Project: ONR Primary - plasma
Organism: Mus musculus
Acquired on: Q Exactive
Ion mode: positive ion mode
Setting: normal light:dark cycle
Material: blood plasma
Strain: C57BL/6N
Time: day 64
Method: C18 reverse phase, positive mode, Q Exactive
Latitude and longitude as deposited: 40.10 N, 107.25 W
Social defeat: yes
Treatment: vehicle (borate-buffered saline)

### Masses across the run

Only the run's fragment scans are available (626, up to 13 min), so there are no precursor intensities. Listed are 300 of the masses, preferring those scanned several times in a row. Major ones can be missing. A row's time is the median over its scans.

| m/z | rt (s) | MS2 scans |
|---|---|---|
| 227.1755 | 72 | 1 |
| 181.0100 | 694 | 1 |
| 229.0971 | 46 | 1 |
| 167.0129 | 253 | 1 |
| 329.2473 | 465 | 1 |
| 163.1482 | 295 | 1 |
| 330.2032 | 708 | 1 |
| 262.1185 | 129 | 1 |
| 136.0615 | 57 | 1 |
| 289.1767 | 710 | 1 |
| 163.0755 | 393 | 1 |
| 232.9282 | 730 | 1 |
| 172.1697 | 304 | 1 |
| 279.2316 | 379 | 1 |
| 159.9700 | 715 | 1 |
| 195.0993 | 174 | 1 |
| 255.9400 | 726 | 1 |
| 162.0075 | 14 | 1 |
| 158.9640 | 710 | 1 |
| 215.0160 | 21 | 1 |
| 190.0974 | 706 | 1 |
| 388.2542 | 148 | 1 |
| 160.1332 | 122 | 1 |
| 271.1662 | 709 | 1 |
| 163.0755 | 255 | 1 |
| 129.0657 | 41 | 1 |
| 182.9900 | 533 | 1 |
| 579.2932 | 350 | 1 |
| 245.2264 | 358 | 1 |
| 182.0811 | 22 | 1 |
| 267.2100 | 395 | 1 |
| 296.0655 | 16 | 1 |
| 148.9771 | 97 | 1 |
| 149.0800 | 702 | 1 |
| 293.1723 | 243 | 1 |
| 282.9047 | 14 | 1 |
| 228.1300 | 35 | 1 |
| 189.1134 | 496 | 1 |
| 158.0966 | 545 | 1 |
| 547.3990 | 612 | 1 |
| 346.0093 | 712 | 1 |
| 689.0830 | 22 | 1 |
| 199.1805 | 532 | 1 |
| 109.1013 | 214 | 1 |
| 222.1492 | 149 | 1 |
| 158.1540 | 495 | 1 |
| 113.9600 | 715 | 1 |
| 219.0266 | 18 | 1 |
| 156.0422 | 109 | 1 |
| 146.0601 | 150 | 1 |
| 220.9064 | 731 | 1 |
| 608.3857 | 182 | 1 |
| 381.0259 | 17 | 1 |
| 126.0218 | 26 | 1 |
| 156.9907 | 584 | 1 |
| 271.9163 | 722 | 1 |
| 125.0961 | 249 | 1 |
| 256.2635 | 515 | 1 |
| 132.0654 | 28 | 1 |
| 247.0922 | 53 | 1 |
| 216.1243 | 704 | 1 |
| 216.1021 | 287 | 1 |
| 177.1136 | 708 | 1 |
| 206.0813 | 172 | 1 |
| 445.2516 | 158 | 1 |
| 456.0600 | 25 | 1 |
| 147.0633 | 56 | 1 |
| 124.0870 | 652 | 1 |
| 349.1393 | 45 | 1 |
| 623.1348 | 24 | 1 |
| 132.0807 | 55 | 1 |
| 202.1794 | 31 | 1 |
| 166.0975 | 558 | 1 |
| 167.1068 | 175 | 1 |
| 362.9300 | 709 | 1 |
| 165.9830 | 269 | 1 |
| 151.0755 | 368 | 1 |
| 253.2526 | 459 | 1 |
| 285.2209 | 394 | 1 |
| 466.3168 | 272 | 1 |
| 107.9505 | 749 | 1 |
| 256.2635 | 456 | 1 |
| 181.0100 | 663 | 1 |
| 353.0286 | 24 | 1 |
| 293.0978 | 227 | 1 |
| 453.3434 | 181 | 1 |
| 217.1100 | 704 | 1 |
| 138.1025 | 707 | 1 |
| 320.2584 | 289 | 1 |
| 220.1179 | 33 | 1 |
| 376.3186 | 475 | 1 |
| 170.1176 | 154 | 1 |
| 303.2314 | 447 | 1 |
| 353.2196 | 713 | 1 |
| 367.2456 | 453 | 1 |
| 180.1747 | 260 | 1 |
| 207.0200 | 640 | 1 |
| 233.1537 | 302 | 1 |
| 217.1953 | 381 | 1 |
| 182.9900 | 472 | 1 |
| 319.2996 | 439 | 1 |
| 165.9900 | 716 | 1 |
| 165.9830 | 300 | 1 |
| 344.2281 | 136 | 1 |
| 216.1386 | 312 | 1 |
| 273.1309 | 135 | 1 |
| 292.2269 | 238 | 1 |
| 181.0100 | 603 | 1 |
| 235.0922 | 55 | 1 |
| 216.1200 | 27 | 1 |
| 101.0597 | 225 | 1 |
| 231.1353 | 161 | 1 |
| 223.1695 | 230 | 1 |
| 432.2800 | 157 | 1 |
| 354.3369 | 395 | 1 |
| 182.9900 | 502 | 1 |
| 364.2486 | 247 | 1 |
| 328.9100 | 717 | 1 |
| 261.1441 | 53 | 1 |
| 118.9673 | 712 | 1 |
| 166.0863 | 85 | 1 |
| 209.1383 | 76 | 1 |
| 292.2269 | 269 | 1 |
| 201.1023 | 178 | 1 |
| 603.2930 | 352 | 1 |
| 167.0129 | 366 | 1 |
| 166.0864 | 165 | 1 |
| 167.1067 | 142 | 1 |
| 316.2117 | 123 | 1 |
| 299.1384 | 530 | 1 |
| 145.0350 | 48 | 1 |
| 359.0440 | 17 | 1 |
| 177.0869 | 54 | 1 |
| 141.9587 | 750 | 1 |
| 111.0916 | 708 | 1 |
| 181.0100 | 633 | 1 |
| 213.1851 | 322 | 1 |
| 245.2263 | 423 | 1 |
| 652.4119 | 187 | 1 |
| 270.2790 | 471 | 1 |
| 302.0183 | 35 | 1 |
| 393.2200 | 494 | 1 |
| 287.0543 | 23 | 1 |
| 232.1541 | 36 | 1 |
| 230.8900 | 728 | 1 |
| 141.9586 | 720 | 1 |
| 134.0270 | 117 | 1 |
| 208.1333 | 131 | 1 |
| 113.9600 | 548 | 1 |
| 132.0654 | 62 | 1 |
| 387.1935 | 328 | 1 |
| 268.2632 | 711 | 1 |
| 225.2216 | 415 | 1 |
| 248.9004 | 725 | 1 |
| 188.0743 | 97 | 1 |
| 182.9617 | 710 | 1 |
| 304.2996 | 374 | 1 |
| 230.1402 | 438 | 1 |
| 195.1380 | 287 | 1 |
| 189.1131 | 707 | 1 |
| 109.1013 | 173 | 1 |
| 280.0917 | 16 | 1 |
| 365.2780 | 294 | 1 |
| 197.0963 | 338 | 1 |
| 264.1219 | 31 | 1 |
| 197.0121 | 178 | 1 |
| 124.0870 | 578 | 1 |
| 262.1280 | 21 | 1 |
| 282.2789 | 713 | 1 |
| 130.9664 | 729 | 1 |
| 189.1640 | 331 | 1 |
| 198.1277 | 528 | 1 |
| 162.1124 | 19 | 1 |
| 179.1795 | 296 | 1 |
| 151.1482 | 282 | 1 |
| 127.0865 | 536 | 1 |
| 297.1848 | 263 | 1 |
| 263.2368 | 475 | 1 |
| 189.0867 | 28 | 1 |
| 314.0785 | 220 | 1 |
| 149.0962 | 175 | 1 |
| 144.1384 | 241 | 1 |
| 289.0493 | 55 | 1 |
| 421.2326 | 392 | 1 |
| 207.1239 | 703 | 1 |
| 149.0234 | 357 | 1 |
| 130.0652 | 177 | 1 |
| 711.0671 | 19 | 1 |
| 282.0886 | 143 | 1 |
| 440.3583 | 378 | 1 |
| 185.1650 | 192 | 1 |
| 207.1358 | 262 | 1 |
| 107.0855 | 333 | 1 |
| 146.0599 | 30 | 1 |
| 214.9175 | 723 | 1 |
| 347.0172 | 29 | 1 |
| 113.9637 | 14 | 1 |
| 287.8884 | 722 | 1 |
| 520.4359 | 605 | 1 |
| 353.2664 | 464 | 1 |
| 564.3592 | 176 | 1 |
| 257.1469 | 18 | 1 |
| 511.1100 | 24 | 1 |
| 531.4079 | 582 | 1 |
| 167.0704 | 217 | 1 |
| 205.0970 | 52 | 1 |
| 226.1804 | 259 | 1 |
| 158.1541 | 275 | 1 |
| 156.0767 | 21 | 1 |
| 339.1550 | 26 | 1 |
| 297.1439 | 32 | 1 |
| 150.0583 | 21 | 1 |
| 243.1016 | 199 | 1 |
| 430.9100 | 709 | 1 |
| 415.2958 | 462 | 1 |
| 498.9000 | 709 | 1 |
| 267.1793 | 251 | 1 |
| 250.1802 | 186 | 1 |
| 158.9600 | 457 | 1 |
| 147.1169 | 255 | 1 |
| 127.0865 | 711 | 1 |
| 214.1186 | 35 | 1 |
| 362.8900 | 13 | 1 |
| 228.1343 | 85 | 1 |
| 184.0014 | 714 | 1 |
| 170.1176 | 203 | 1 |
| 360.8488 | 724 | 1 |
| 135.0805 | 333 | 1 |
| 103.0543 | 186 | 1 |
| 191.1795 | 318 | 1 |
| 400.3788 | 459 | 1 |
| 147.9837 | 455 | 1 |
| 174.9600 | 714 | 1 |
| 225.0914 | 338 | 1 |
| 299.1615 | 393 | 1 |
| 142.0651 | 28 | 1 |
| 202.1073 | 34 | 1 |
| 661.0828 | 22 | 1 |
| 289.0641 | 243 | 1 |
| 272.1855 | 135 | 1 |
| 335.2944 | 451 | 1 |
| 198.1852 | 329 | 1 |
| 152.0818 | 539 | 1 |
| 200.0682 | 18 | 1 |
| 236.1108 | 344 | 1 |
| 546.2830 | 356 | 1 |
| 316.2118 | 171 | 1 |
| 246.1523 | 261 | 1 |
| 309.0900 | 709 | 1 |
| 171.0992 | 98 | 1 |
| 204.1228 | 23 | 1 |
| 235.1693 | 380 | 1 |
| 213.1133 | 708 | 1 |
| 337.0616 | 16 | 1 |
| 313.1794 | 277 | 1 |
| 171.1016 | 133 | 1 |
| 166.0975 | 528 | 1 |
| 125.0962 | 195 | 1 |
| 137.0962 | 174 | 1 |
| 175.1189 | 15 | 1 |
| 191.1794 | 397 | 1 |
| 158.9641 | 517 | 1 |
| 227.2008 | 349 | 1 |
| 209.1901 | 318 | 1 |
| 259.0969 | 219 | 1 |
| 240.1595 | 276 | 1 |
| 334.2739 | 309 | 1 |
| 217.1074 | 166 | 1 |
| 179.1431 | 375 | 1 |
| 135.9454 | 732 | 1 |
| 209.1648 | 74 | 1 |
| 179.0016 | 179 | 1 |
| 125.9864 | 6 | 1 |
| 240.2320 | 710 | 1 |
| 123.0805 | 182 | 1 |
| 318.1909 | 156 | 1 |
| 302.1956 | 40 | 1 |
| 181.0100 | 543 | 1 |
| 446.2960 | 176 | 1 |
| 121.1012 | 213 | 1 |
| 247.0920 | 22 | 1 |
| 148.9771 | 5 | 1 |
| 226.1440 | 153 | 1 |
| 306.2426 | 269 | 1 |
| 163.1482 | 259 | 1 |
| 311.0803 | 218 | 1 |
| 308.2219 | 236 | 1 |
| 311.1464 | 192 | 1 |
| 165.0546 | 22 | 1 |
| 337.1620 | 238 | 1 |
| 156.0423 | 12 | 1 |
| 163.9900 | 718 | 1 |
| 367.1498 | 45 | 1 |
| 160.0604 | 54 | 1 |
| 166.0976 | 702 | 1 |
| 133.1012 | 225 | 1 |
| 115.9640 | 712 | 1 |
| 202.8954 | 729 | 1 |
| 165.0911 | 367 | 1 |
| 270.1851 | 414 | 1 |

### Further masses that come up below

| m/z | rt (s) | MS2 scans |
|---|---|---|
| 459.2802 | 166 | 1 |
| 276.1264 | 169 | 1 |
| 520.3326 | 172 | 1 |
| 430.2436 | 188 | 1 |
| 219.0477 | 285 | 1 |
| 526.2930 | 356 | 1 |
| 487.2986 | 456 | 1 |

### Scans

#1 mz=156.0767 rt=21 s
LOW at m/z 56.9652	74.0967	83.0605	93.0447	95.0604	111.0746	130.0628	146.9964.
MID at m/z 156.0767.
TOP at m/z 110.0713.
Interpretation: [M+H]+ of histidine (C6H9N3O2); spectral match. NC(Cc1cnc[nH]1)C(=O)O.
Peak assignments:
- 156.0767 C6H10N3O2+ (precursor)
- 110.0713 C5H8N3+ histidine immonium
- 95.0604 C5H7N2+ (CH3NO2 lost)
- 93.0447 C5H5N2+ (CH5NO2 lost)
- 83.0605 C4H7N2+ (C2H3NO2 lost)

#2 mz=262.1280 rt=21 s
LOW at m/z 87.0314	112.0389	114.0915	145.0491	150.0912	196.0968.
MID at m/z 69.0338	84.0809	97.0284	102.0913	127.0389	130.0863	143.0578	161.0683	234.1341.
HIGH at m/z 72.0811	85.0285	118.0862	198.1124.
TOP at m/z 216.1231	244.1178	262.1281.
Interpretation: acylcarnitine; CAR 4:1;O2; C11H19NO6; [M+H]+. Only the carbons, unsaturation and extra oxygens of the chain are known.
Peak assignments:
- 262.1281 C11H20NO6+ (precursor)
- 244.1178 C11H18NO5+ (H2O lost)
- 234.1341 C10H20NO5+ (CO lost)
- 216.1231 C10H18NO4+ (CH2O2 lost)
- 198.1124 C10H16NO3+ (CH2O2 + H2O lost)
- 196.0968 C10H14NO3+
- 150.0912 C9H12NO+
- 145.0491 C6H9O4+
- 130.0863 C6H12NO2+
- 127.0389 C6H7O3+
- 118.0862 C5H12NO2+
- 114.0915 C6H12NO+
- 112.0389 C5H6NO2+
- 102.0913 C5H12NO+
- 97.0284 C5H5O2+
- 85.0285 C4H5O2+
- 84.0809 C5H10N+
- 72.0811 C4H10N+
- 69.0338 C4H5O+

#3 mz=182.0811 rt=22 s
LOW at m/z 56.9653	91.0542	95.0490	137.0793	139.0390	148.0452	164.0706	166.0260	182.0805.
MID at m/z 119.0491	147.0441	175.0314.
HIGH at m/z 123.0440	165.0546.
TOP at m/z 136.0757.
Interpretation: [M+H]+ of Tyrosine (C9H11NO3); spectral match. NC(Cc1ccc(O)cc1)C(=O)O.
Peak assignments:
- 182.0805 C9H12NO3+ (precursor)
- 165.0546 C9H9O3+ (NH3 lost)
- 147.0441 C9H7O2+ (H2O + NH3 lost)
- 136.0757 C8H10NO+ (CH2O2 lost)
- 123.0440 C7H7O2+ (C2H5NO lost)
- 119.0491 C8H7O+ (CH5NO2 lost)
- 95.0490 C6H7O+ (C3H5NO2 lost)
- 91.0542 C7H7+ (C2H5NO3 lost)

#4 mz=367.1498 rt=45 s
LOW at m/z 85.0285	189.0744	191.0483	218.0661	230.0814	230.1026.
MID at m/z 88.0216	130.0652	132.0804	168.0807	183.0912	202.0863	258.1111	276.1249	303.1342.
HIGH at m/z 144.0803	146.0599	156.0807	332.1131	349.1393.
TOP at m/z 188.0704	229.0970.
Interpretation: Formula C17H22N2O7, ion [M+H]+. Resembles 1-beta-D-Glucopyranosyl-L-tryptophan (NC(Cc1cn(C2OC(CO)C(O)C(O)C2O)c2ccccc12)C(=O)O) but not peak for peak; possibly an isomer.
Peak assignments:
- 332.1131 C17H18NO6+ (H2O + NH3 lost)
- 303.1342 C16H19N2O4+ (CH2O2 + H2O lost)
- 230.0814 C13H12NO3+
- 229.0970 C13H13N2O2+
- 218.0661 C8H12NO6+
- 202.0863 C12H12NO2+
- 188.0704 C11H10NO2+
- 183.0912 C12H11N2+
- 168.0807 C12H10N+
- 156.0807 C11H10N+
- 146.0599 C9H8NO+
- 144.0803 C10H10N+
- 132.0804 C9H10N+
- 130.0652 C9H8N+
- 85.0285 C4H5O2+

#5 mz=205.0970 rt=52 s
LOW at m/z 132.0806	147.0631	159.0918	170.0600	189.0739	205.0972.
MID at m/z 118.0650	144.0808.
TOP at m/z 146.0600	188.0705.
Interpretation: C11H12N2O2, seen as [M+H]+. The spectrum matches Tryptophan, NC(Cc1c[nH]c2ccccc12)C(=O)O (MSI level 2). The spectrum does not separate it from O=C(O)CNCc1c[nH]c2ccccc12.
Peak assignments:
- 205.0972 C11H13N2O2+ (precursor)
- 188.0705 C11H10NO2+ (NH3 lost)
- 170.0600 C11H8NO+ (H2O + NH3 lost)
- 159.0918 C10H11N2+ (CH2O2 lost)
- 146.0600 C9H8NO+ (C2H5NO lost)
- 144.0808 C10H10N+ (CH3NO2 lost)
- 132.0806 C9H10N+ (C2H3NO2 lost)
- 118.0650 C8H8N+ (C3H5NO2 lost)

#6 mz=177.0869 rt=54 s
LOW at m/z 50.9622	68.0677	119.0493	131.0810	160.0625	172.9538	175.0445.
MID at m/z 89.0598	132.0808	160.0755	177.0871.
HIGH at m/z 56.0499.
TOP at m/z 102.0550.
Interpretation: [M+H]+ of C6H12N2O4; best candidate, uncertain: Ethylenediaminediacetic acid, O=C(O)CNCCNCC(=O)O. Confidence 0.69.
Ranked candidates for C6H12N2O4 [M+H]+:
- Ethylenediaminediacetic acid, O=C(O)CNCCNCC(=O)O 69%
- 2-[2-aminoethyl(carboxymethyl)amino]acetic acid, NCCN(CC(=O)O)CC(=O)O 11%
- not listed 20%
Peak assignments:
- 177.0871 C6H13N2O4+ (precursor)
- 102.0550 C4H8NO2+ (C2H5NO2 lost)
- 89.0598 C4H9O2+ (C2H4N2O2 lost)
- 56.0499 C3H6N+

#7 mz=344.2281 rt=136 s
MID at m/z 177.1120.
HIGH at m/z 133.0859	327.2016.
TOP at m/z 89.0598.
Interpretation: C14H30O8, seen as [M+NH4]+; assigned to heptaethylene glycol, OCCOCCOCCOCCOCCOCCOCCO. Confidence 0.96. Class: Organooxygen compounds.
Ranked candidates for C14H30O8 [M+NH4]+:
- heptaethylene glycol, OCCOCCOCCOCCOCCOCCOCCO 96%
- not listed 4%
Peak assignments:
- 327.2016 C14H31O8+ (NH3 lost)
- 177.1120 C8H17O4+
- 133.0859 C6H13O3+
- 89.0598 C4H9O2+

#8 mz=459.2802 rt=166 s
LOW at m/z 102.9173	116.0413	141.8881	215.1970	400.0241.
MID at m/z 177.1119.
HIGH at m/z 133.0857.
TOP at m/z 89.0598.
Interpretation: Likely decaethylene glycol, OCCOCCOCCOCCOCCOCCOCCOCCOCCOCCO (C20H42O11, [M+H]+). Confidence 0.89. Class: Organooxygen compounds.
Ranked candidates for C20H42O11 [M+H]+:
- decaethylene glycol, OCCOCCOCCOCCOCCOCCOCCOCCOCCOCCO 89%
- not listed 11%
Peak assignments:
- 177.1119 C8H17O4+
- 133.0857 C6H13O3+
- 89.0598 C4H9O2+

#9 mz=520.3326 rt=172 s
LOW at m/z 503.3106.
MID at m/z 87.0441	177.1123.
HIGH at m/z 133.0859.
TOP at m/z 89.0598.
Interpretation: Neutral formula C22H46O12 ([M+NH4]+); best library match undecaethylene glycol, SMILES OCCOCCOCCOCCOCCOCCOCCOCCOCCOCCOCCO.
Peak assignments:
- 177.1123 C8H17O4+
- 133.0859 C6H13O3+
- 89.0598 C4H9O2+
- 87.0441 C4H7O2+

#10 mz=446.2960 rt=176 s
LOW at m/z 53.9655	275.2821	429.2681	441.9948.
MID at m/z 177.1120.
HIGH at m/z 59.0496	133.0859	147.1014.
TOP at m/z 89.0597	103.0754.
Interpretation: Likely nonaethylene glycol monomethyl ether, COCCOCCOCCOCCOCCOCCOCCOCCOCCO (C19H40O10, [M+NH4]+). Confidence 0.74.
Ranked candidates for C19H40O10 [M+NH4]+:
- nonaethylene glycol monomethyl ether, COCCOCCOCCOCCOCCOCCOCCOCCOCCO 74%
- not listed 26%
Peak assignments:
- 429.2681 C19H41O10+ (NH3 lost)
- 177.1120 C8H17O4+
- 147.1014 C7H15O3+
- 133.0859 C6H13O3+
- 103.0754 C5H11O2+
- 89.0597 C4H9O2+
- 59.0496 C3H7O+

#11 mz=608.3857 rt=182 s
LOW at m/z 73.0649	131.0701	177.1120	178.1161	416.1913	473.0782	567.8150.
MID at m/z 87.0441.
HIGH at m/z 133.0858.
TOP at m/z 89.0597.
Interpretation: Level 3: C26H54O14 | [M+NH4]+ | HO-PEG13-OH or isomer | OCCOCCOCCOCCOCCOCCOCCOCCOCCOCCOCCOCCOCCO.
Peak assignments:
- 177.1120 C8H17O4+
- 133.0858 C6H13O3+
- 89.0597 C4H9O2+
- 87.0441 C4H7O2+
- 73.0649 C4H9O+

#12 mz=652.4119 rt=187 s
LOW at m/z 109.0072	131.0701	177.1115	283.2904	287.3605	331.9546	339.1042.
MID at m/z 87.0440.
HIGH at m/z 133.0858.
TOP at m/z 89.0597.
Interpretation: Likely HO-PEG14-OH, OCCOCCOCCOCCOCCOCCOCCOCCOCCOCCOCCOCCOCCOCCO (C28H58O15, [M+NH4]+). Confidence 0.85.
Ranked candidates for C28H58O15 [M+NH4]+:
- HO-PEG14-OH, OCCOCCOCCOCCOCCOCCOCCOCCOCCOCCOCCOCCOCCOCCO 85%
- not listed 15%
Peak assignments:
- 177.1115 C8H17O4+
- 133.0858 C6H13O3+
- 131.0701 C6H11O3+
- 89.0597 C4H9O2+
- 87.0440 C4H7O2+

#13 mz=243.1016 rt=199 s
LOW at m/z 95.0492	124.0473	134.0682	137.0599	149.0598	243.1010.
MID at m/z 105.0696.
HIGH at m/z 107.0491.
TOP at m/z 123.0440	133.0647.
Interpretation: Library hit: Equol; C15H14O3; [M+H]+; Oc1ccc(C2COc3cc(O)ccc3C2)cc1. Stereochemistry is not determined.
Peak assignments:
- 243.1010 C15H15O3+ (precursor)
- 149.0598 C9H9O2+ (C6H6O lost)
- 137.0599 C8H9O2+
- 133.0647 C9H9O+
- 123.0440 C7H7O2+
- 107.0491 C7H7O+ hydroxybenzyl
- 105.0696 C8H9+

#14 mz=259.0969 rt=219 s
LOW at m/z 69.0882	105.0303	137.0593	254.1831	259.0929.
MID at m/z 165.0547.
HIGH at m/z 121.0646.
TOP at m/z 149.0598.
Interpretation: Likely O-Desmethylangolensin, CC(C(=O)c1ccc(O)cc1O)c1ccc(O)cc1 (C15H14O4, [M+H]+). Confidence 0.71.
Ranked candidates for C15H14O4 [M+H]+:
- O-Desmethylangolensin, CC(C(=O)c1ccc(O)cc1O)c1ccc(O)cc1 71%
- not listed 29%
Peak assignments:
- 165.0547 C9H9O3+ (C6H6O lost)
- 149.0598 C9H9O2+
- 137.0593 C8H9O2+
- 121.0646 C8H9O+

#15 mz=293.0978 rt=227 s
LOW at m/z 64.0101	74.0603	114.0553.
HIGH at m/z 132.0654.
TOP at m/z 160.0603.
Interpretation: [M+H]+ of C10H16N2O8; best candidate, uncertain: EDTA, O=C(O)CN(CCN(CC(=O)O)CC(=O)O)CC(=O)O. Confidence 0.58.
Ranked candidates for C10H16N2O8 [M+H]+:
- EDTA, O=C(O)CN(CCN(CC(=O)O)CC(=O)O)CC(=O)O 58%
- not listed 42%
Peak assignments:
- 160.0603 C6H10NO4+
- 132.0654 C5H10NO3+
- 114.0553 C5H8NO2+

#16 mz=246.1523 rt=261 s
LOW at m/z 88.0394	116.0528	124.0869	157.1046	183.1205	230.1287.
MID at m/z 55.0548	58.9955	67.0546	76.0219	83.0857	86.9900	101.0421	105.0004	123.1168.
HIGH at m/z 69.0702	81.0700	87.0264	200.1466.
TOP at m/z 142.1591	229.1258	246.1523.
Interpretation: Likely 2-octyl-1,3-thiazolidine-4-carboxylic acid, CCCCCCCCC1NC(C(=O)O)CS1 (C12H23NO2S, [M+H]+). Confidence 0.70.
Ranked candidates for C12H23NO2S [M+H]+:
- 2-octyl-1,3-thiazolidine-4-carboxylic acid, CCCCCCCCC1NC(C(=O)O)CS1 70%
- not listed 30%
Peak assignments:
- 246.1523 C12H24NO2S+ (precursor)
- 229.1258 C12H21O2S+ (NH3 lost)
- 200.1466 C11H22NS+ (CH2O2 lost)
- 183.1205 C11H19S+ (CH5NO2 lost)
- 157.1046 C9H17S+ (C3H7NO2 lost)
- 142.1591 C9H20N+
- 123.1168 C9H15+
- 116.0528 C5H10NS+
- 105.0004 C3H5O2S+
- 101.0421 C5H9S+
- 88.0394 C3H6NO2+
- 87.0264 C4H7S+
- 86.9900 C3H3OS+
- 83.0857 C6H11+
- 81.0700 C6H9+
- 76.0219 C2H6NS+
- 69.0702 C5H9+
- 67.0546 C5H7+
- 58.9955 C2H3S+
- 55.0548 C4H7+

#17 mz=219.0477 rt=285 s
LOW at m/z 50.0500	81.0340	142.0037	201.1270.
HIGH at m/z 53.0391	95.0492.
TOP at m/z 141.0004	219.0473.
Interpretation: C12H10O2S, seen as [M+H]+; assigned to Diphenylsulfone, O=S(=O)(c1ccccc1)c1ccccc1. Confidence 0.97.
Ranked candidates for C12H10O2S [M+H]+:
- Diphenylsulfone, O=S(=O)(c1ccccc1)c1ccccc1 97%
- not listed 3%
Peak assignments:
- 219.0473 C12H11O2S+ (precursor)
- 141.0004 C6H5O2S+ (C6H6 lost)
- 95.0492 C6H7O+
- 53.0391 C4H5+

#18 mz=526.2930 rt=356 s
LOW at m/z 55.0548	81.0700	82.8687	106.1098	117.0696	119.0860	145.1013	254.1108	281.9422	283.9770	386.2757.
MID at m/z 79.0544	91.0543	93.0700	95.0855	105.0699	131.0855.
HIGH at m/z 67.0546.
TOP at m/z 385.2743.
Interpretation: Lipid: LPE 22:6 (C27H44NO7P, [M+H]+). The chain is known only by its carbons and double bonds.
Peak assignments:
- 385.2743 C25H37O3+
- 145.1013 C11H13+
- 131.0855 C10H11+
- 119.0860 C9H11+
- 117.0696 C9H9+
- 105.0699 C8H9+
- 95.0855 C7H11+
- 93.0700 C7H9+
- 91.0543 C7H7+
- 81.0700 C6H9+
- 79.0544 C6H7+
- 67.0546 C5H7+
- 55.0548 C4H7+

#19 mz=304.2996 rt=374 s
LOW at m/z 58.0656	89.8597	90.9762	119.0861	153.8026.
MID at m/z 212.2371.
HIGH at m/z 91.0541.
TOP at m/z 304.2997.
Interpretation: Benzododecinium, CCCCCCCCCCCC[N+](C)(C)Cc1ccccc1 or a close isomer (C21H38N, [M]+). Confidence 0.95. Class: Benzene and substituted derivatives.
Peak assignments:
- 304.2997 C21H38N+ (precursor)
- 212.2371 C14H30N+ (C7H8 lost)
- 119.0861 C9H11+
- 91.0541 C7H7+
- 58.0656 C3H8N+

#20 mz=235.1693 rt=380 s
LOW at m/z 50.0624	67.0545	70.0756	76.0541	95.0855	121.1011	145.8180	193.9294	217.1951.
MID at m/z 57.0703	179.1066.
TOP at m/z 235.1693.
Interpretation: Likely 3,5-Ditert-butyl-4-hydroxybenzaldehyde, CC(C)(C)c1cc(C=O)cc(C(C)(C)C)c1O (C15H22O2, [M+H]+). Confidence 0.86.
Ranked candidates for C15H22O2 [M+H]+:
- 3,5-Ditert-butyl-4-hydroxybenzaldehyde, CC(C)(C)c1cc(C=O)cc(C(C)(C)C)c1O 86%
- 3,5-Di-tert-butylsalicylaldehyde, CC(C)(C)c1cc(C=O)c(O)c(C(C)(C)C)c1 6%
- not listed 8%
Peak assignments:
- 235.1693 C15H23O2+ (precursor)
- 179.1066 C11H15O2+ (C4H8 lost)
- 121.1011 C9H13+
- 95.0855 C7H11+
- 67.0545 C5H7+
- 57.0703 C4H9+

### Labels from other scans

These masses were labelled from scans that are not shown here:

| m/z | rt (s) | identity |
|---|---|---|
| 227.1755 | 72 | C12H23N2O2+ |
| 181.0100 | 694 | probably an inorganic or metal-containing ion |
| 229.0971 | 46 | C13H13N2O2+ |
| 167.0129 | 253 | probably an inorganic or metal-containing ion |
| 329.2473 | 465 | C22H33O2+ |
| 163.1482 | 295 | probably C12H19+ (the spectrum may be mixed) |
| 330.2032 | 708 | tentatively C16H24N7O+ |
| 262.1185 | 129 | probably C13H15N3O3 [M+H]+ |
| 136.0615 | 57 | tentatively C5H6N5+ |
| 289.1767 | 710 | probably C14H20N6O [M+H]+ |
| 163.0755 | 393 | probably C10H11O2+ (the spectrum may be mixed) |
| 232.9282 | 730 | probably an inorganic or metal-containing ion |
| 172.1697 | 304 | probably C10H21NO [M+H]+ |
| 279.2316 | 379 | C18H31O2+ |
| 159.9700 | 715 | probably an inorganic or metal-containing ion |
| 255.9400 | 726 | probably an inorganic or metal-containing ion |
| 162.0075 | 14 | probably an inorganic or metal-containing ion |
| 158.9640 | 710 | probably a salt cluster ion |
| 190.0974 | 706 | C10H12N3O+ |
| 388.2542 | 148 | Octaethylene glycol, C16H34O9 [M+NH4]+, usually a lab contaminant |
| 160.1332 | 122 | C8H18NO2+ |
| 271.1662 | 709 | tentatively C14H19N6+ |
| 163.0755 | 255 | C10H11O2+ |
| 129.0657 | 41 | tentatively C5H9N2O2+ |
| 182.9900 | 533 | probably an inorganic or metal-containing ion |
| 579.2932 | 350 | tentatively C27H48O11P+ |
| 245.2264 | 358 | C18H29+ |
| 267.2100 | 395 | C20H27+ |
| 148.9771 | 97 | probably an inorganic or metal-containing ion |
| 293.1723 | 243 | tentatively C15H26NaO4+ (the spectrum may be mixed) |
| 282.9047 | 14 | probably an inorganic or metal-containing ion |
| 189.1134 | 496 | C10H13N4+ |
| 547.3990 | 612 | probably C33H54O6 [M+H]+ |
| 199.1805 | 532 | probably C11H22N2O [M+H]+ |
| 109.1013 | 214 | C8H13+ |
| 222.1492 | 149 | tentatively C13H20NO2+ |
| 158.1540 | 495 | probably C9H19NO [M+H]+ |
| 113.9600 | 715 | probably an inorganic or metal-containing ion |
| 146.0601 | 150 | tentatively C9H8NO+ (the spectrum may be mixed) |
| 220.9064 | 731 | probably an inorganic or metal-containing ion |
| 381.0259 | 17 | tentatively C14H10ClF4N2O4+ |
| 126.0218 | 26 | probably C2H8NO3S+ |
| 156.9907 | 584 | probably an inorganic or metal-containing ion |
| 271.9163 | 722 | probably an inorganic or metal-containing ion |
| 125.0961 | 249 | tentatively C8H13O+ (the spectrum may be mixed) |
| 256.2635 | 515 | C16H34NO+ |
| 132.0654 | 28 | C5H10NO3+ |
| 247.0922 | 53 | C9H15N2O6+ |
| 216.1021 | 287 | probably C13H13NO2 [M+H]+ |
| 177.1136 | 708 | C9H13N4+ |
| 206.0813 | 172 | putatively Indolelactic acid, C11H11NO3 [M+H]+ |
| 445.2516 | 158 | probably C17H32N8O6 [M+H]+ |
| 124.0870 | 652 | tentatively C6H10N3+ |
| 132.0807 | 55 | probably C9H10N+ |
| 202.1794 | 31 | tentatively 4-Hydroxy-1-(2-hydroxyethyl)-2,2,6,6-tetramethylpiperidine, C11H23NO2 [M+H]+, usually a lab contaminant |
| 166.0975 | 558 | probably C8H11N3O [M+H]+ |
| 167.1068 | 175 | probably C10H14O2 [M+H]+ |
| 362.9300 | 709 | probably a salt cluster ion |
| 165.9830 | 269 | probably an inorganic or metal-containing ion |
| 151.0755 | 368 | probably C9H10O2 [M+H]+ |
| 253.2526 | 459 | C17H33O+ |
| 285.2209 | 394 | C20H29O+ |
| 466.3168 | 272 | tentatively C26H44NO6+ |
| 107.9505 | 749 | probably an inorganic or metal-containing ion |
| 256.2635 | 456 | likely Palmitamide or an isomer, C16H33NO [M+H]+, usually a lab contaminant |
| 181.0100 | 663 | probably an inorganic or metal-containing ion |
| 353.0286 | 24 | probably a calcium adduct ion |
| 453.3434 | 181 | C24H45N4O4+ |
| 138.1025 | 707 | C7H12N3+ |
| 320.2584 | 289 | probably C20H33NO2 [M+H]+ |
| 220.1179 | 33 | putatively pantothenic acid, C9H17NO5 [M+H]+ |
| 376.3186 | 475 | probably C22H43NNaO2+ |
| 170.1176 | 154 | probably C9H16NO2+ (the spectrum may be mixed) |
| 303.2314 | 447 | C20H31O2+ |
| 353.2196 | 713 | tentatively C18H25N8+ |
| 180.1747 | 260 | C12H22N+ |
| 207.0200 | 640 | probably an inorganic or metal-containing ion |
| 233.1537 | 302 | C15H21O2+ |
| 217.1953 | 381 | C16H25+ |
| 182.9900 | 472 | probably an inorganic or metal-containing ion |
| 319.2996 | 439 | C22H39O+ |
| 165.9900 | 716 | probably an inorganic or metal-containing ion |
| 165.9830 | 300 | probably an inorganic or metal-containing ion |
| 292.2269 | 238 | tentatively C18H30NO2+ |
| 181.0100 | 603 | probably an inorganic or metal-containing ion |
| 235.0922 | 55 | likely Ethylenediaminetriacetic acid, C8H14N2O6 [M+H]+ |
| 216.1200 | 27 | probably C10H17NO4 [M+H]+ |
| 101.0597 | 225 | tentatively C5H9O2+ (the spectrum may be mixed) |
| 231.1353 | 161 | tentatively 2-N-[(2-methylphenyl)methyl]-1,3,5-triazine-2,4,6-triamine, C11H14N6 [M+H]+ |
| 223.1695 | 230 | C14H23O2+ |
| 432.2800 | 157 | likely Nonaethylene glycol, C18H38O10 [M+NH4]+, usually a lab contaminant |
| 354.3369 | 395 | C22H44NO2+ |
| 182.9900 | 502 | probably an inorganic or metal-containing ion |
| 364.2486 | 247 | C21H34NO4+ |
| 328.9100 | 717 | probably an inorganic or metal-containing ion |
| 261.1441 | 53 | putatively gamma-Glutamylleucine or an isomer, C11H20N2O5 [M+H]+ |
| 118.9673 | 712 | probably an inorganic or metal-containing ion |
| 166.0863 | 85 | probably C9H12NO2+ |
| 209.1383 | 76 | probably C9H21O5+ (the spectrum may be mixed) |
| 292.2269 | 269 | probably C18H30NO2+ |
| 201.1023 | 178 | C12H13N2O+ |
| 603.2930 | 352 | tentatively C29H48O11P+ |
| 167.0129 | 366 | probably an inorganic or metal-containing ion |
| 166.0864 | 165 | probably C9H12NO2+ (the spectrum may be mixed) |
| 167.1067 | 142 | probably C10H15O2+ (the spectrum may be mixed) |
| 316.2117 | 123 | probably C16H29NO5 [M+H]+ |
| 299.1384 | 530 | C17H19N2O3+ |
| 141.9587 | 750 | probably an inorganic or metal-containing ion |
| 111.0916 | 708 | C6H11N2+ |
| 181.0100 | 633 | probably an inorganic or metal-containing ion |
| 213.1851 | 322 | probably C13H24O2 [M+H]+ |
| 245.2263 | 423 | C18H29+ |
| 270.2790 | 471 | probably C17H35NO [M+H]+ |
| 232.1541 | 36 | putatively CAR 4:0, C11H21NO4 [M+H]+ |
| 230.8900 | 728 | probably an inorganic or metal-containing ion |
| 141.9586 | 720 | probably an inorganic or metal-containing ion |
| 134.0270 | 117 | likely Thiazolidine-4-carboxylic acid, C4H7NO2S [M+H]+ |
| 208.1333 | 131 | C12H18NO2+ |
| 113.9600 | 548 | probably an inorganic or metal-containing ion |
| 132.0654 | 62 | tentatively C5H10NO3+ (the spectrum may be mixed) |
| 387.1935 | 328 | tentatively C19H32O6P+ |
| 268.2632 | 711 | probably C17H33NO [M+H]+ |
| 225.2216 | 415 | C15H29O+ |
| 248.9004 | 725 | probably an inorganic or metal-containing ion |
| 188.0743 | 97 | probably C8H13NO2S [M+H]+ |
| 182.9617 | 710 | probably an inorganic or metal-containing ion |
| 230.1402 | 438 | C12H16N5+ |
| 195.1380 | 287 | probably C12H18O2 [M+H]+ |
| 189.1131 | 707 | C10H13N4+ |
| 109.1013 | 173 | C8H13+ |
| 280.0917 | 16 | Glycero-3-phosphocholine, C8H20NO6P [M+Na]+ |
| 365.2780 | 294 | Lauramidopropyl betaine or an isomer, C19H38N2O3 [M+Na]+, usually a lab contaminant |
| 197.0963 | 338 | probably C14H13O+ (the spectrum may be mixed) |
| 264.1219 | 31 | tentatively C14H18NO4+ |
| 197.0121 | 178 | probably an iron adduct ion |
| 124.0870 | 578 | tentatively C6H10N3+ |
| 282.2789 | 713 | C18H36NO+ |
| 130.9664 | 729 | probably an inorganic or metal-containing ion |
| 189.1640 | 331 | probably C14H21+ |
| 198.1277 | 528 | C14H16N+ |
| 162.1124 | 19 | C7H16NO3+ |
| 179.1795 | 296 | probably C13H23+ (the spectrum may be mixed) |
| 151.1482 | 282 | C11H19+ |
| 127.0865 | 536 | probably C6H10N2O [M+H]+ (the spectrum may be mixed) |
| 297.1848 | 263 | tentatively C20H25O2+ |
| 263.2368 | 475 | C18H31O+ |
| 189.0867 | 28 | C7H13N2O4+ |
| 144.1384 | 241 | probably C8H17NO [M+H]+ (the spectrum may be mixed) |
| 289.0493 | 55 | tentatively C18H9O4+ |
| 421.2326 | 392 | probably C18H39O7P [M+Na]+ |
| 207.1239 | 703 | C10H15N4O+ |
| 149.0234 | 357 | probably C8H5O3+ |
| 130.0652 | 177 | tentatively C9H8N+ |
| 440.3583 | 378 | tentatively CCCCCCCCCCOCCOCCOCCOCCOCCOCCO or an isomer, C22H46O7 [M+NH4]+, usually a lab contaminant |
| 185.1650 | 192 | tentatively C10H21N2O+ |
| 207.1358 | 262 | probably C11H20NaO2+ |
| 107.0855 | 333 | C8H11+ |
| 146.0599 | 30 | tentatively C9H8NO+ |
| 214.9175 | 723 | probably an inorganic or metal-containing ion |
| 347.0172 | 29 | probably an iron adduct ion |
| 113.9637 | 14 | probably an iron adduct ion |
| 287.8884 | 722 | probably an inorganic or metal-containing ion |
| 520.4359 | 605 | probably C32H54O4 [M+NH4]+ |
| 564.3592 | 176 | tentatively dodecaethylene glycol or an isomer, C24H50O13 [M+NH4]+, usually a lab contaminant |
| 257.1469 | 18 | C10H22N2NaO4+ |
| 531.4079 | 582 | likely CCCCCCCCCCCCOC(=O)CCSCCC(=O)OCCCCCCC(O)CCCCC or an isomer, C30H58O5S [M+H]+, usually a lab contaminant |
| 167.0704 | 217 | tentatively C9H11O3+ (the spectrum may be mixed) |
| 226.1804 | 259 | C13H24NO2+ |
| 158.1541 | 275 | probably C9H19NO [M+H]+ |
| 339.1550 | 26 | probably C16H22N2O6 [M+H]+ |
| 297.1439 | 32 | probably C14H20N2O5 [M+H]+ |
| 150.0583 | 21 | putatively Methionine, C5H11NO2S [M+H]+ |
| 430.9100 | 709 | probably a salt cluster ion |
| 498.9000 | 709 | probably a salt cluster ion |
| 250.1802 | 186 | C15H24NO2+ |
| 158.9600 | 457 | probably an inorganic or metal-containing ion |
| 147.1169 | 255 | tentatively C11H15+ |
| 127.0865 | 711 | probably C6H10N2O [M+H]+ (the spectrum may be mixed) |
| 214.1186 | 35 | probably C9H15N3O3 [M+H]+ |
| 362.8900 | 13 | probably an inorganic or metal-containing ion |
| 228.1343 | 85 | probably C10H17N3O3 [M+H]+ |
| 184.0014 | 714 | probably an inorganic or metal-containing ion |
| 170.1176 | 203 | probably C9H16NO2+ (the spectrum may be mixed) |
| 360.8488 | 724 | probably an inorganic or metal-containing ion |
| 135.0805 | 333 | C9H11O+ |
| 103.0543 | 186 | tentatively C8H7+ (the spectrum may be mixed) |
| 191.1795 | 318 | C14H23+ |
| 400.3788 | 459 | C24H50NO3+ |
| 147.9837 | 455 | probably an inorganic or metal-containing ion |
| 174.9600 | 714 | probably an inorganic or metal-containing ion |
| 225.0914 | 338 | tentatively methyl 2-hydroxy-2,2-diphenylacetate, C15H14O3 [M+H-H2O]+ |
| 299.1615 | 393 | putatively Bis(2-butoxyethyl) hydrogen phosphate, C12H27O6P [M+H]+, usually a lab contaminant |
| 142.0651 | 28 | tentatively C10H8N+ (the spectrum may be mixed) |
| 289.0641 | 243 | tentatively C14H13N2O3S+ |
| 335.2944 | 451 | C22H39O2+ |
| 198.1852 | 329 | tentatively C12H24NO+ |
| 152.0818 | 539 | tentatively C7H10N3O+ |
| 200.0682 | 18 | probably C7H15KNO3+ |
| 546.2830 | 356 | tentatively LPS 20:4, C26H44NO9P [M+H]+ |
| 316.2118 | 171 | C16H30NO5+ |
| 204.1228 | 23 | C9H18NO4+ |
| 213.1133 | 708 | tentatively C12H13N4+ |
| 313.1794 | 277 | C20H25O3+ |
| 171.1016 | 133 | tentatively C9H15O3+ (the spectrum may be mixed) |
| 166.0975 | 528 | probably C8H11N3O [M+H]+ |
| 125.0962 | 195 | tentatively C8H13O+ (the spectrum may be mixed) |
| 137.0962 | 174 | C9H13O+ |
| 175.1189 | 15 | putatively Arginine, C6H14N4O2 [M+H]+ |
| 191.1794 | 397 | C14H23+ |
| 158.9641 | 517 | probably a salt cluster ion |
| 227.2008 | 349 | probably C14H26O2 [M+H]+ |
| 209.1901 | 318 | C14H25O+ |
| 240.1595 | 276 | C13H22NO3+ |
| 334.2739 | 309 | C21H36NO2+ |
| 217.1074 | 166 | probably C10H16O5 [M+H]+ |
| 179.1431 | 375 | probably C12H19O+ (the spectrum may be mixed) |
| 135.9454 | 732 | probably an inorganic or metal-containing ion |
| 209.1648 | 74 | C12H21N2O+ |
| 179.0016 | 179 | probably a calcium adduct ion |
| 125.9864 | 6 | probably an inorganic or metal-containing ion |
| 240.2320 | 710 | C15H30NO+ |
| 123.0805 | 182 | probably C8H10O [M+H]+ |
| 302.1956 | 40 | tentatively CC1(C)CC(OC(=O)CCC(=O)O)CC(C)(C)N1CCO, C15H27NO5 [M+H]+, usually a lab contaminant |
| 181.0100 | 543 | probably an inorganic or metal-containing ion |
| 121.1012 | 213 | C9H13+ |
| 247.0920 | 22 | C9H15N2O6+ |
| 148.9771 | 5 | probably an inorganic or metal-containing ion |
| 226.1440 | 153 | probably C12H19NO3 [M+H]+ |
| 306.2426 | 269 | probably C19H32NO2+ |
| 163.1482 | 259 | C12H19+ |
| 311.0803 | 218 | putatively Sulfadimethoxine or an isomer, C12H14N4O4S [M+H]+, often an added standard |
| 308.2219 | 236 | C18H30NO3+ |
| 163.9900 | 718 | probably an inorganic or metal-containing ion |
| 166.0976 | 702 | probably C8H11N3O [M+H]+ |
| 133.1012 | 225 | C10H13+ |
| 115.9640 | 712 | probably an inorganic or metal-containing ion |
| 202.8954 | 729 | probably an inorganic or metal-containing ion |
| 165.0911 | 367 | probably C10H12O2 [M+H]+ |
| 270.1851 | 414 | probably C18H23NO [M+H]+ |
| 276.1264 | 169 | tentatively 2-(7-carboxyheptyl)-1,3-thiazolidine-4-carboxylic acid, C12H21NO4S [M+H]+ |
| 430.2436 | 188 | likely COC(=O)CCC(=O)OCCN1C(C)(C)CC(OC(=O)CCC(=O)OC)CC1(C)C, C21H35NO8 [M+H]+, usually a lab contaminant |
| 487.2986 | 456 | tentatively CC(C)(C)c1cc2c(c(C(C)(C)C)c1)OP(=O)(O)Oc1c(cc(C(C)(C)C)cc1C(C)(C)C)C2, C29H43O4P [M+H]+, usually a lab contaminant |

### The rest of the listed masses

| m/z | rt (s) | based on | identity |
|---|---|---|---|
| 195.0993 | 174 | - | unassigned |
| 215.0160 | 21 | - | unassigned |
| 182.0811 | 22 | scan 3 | putatively Tyrosine, C9H11NO3 [M+H]+ |
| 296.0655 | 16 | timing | probably [M+K]+ of the molecule that gives 280.0917 (Glycero-3-phosphocholine) |
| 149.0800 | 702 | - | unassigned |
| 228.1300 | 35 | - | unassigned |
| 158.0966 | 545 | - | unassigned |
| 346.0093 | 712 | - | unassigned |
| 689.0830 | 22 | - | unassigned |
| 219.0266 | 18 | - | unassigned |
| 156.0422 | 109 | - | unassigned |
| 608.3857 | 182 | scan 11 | tentatively HO-PEG13-OH or an isomer, C26H54O14 [M+NH4]+, usually a lab contaminant |
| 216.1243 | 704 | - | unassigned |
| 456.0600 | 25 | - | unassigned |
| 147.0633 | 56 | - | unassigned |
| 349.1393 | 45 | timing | probably [M+H-H2O]+ of the molecule that gives 367.1498 (tentatively 1-beta-D-Glucopyranosyl-L-tryptophan or an isomer) |
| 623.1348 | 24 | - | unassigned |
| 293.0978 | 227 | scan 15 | tentatively EDTA, C10H16N2O8 [M+H]+, usually a lab contaminant |
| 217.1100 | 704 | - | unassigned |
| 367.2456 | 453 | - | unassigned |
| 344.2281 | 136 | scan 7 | heptaethylene glycol, C14H30O8 [M+NH4]+, usually a lab contaminant |
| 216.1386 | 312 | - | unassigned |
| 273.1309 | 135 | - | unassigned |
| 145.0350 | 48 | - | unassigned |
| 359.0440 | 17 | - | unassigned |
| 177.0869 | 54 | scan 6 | tentatively Ethylenediaminediacetic acid, C6H12N2O4 [M+H]+ |
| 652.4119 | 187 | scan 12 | likely HO-PEG14-OH, C28H58O15 [M+NH4]+, usually a lab contaminant |
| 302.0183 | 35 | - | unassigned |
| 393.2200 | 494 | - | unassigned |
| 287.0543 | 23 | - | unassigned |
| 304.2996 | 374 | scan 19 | Benzododecinium or an isomer, C21H38N [M]+, usually a lab contaminant |
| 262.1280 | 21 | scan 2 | CAR 4:1;O2, C11H19NO6 [M+H]+ |
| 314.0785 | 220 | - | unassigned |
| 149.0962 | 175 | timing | probably [M+H-H2O]+ of the molecule that gives 167.1068 (C10H14O2) |
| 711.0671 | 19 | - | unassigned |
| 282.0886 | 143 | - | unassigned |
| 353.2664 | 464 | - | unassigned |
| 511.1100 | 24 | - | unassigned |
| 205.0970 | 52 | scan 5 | putatively Tryptophan or an isomer, C11H12N2O2 [M+H]+ |
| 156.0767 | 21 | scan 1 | putatively histidine, C6H9N3O2 [M+H]+ |
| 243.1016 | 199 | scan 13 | putatively Equol, C15H14O3 [M+H]+ |
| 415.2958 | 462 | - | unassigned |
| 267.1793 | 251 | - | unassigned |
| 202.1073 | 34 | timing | probably [M+H-H2O]+ of the molecule that gives 220.1179 (putatively pantothenic acid) |
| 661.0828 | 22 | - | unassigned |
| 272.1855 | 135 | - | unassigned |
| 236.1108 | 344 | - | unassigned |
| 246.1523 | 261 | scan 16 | likely 2-octyl-1,3-thiazolidine-4-carboxylic acid, C12H23NO2S [M+H]+ |
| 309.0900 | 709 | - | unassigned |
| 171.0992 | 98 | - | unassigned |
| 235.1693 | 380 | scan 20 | likely 3,5-Ditert-butyl-4-hydroxybenzaldehyde, C15H22O2 [M+H]+, usually a lab contaminant |
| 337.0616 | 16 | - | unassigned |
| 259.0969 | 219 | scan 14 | likely O-Desmethylangolensin, C15H14O4 [M+H]+ |
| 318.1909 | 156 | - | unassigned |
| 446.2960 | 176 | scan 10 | likely nonaethylene glycol monomethyl ether, C19H40O10 [M+NH4]+, usually a lab contaminant |
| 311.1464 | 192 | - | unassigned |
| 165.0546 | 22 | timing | probably [M+H-NH3]+ of the molecule that gives 182.0811 (putatively Tyrosine) |
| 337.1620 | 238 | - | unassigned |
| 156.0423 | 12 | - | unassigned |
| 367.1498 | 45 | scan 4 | tentatively 1-beta-D-Glucopyranosyl-L-tryptophan or an isomer, C17H22N2O7 [M+H]+ |
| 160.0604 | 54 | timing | probably [M+H-NH3]+ of the molecule that gives 177.0869 (tentatively Ethylenediaminediacetic acid) |
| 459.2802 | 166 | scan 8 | likely decaethylene glycol, C20H42O11 [M+H]+, usually a lab contaminant |
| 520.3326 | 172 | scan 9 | putatively undecaethylene glycol, C22H46O12 [M+NH4]+, usually a lab contaminant |
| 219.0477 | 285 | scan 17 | Diphenylsulfone, C12H10O2S [M+H]+, usually a lab contaminant |
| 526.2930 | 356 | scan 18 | LPE 22:6, C27H44NO7P [M+H]+ |

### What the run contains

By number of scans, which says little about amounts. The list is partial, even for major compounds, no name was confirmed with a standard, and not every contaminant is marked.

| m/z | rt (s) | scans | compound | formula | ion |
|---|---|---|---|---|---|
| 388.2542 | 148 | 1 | Octaethylene glycol, usually a lab contaminant | C16H34O9 | [M+NH4]+ |
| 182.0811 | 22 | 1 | putatively Tyrosine | C9H11NO3 | [M+H]+ |
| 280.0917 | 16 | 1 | Glycero-3-phosphocholine | C8H20NO6P | [M+Na]+ |
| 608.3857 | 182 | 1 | tentatively HO-PEG13-OH or an isomer, usually a lab contaminant | C26H54O14 | [M+NH4]+ |
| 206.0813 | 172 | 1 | putatively Indolelactic acid | C11H11NO3 | [M+H]+ |
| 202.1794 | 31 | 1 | tentatively 4-Hydroxy-1-(2-hydroxyethyl)-2,2,6,6-tetramethylpiperidine, usually a lab contaminant | C11H23NO2 | [M+H]+ |
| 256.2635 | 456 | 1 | likely Palmitamide or an isomer, usually a lab contaminant | C16H33NO | [M+H]+ |
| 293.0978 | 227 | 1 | tentatively EDTA, usually a lab contaminant | C10H16N2O8 | [M+H]+ |
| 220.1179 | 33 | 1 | putatively pantothenic acid | C9H17NO5 | [M+H]+ |
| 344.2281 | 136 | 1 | heptaethylene glycol, usually a lab contaminant | C14H30O8 | [M+NH4]+ |
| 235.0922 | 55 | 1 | likely Ethylenediaminetriacetic acid | C8H14N2O6 | [M+H]+ |
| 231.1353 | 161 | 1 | tentatively 2-N-[(2-methylphenyl)methyl]-1,3,5-triazine-2,4,6-triamine | C11H14N6 | [M+H]+ |
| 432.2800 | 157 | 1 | likely Nonaethylene glycol, usually a lab contaminant | C18H38O10 | [M+NH4]+ |
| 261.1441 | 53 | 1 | putatively gamma-Glutamylleucine or an isomer | C11H20N2O5 | [M+H]+ |
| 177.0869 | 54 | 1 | tentatively Ethylenediaminediacetic acid | C6H12N2O4 | [M+H]+ |
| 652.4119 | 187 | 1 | likely HO-PEG14-OH, usually a lab contaminant | C28H58O15 | [M+NH4]+ |
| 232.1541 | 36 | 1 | putatively CAR 4:0 | C11H21NO4 | [M+H]+ |
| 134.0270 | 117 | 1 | likely Thiazolidine-4-carboxylic acid | C4H7NO2S | [M+H]+ |
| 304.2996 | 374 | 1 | Benzododecinium or an isomer, usually a lab contaminant | C21H38N | [M]+ |
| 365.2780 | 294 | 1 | Lauramidopropyl betaine or an isomer, usually a lab contaminant | C19H38N2O3 | [M+Na]+ |
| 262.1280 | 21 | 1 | CAR 4:1;O2 | C11H19NO6 | [M+H]+ |
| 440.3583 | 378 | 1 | tentatively CCCCCCCCCCOCCOCCOCCOCCOCCOCCO or an isomer, usually a lab contaminant | C22H46O7 | [M+NH4]+ |
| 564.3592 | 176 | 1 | tentatively dodecaethylene glycol or an isomer, usually a lab contaminant | C24H50O13 | [M+NH4]+ |
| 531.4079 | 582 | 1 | likely CCCCCCCCCCCCOC(=O)CCSCCC(=O)OCCCCCCC(O)CCCCC or an isomer, usually a lab contaminant | C30H58O5S | [M+H]+ |
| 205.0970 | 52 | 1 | putatively Tryptophan or an isomer | C11H12N2O2 | [M+H]+ |
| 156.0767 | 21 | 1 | putatively histidine | C6H9N3O2 | [M+H]+ |
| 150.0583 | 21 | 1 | putatively Methionine | C5H11NO2S | [M+H]+ |
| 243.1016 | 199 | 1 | putatively Equol | C15H14O3 | [M+H]+ |
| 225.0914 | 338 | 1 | tentatively methyl 2-hydroxy-2,2-diphenylacetate | C15H14O3 | [M+H-H2O]+ |
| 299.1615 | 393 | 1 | putatively Bis(2-butoxyethyl) hydrogen phosphate, usually a lab contaminant | C12H27O6P | [M+H]+ |
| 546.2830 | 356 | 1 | tentatively LPS 20:4 | C26H44NO9P | [M+H]+ |
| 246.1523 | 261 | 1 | likely 2-octyl-1,3-thiazolidine-4-carboxylic acid | C12H23NO2S | [M+H]+ |
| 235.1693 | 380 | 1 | likely 3,5-Ditert-butyl-4-hydroxybenzaldehyde, usually a lab contaminant | C15H22O2 | [M+H]+ |
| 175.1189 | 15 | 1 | putatively Arginine | C6H14N4O2 | [M+H]+ |
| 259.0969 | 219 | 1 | likely O-Desmethylangolensin | C15H14O4 | [M+H]+ |
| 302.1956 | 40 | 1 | tentatively CC1(C)CC(OC(=O)CCC(=O)O)CC(C)(C)N1CCO, usually a lab contaminant | C15H27NO5 | [M+H]+ |
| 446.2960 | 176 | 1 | likely nonaethylene glycol monomethyl ether, usually a lab contaminant | C19H40O10 | [M+NH4]+ |
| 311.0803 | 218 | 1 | putatively Sulfadimethoxine or an isomer, often an added standard | C12H14N4O4S | [M+H]+ |
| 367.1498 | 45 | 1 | tentatively 1-beta-D-Glucopyranosyl-L-tryptophan or an isomer | C17H22N2O7 | [M+H]+ |
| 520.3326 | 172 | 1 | putatively undecaethylene glycol, usually a lab contaminant | C22H46O12 | [M+NH4]+ |
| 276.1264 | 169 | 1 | tentatively 2-(7-carboxyheptyl)-1,3-thiazolidine-4-carboxylic acid | C12H21NO4S | [M+H]+ |
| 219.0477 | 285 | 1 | Diphenylsulfone, usually a lab contaminant | C12H10O2S | [M+H]+ |
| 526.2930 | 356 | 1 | LPE 22:6 | C27H44NO7P | [M+H]+ |
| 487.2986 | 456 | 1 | tentatively CC(C)(C)c1cc2c(c(C(C)(C)C)c1)OP(=O)(O)Oc1c(cc(C(C)(C)C)cc1C(C)(C)C)C2, usually a lab contaminant | C29H43O4P | [M+H]+ |
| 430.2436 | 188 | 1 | likely COC(=O)CCC(=O)OCCN1C(C)(C)CC(OC(=O)CCC(=O)OC)CC1(C)C, usually a lab contaminant | C21H35NO8 | [M+H]+ |
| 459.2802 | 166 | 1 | likely decaethylene glycol, usually a lab contaminant | C20H42O11 | [M+H]+ |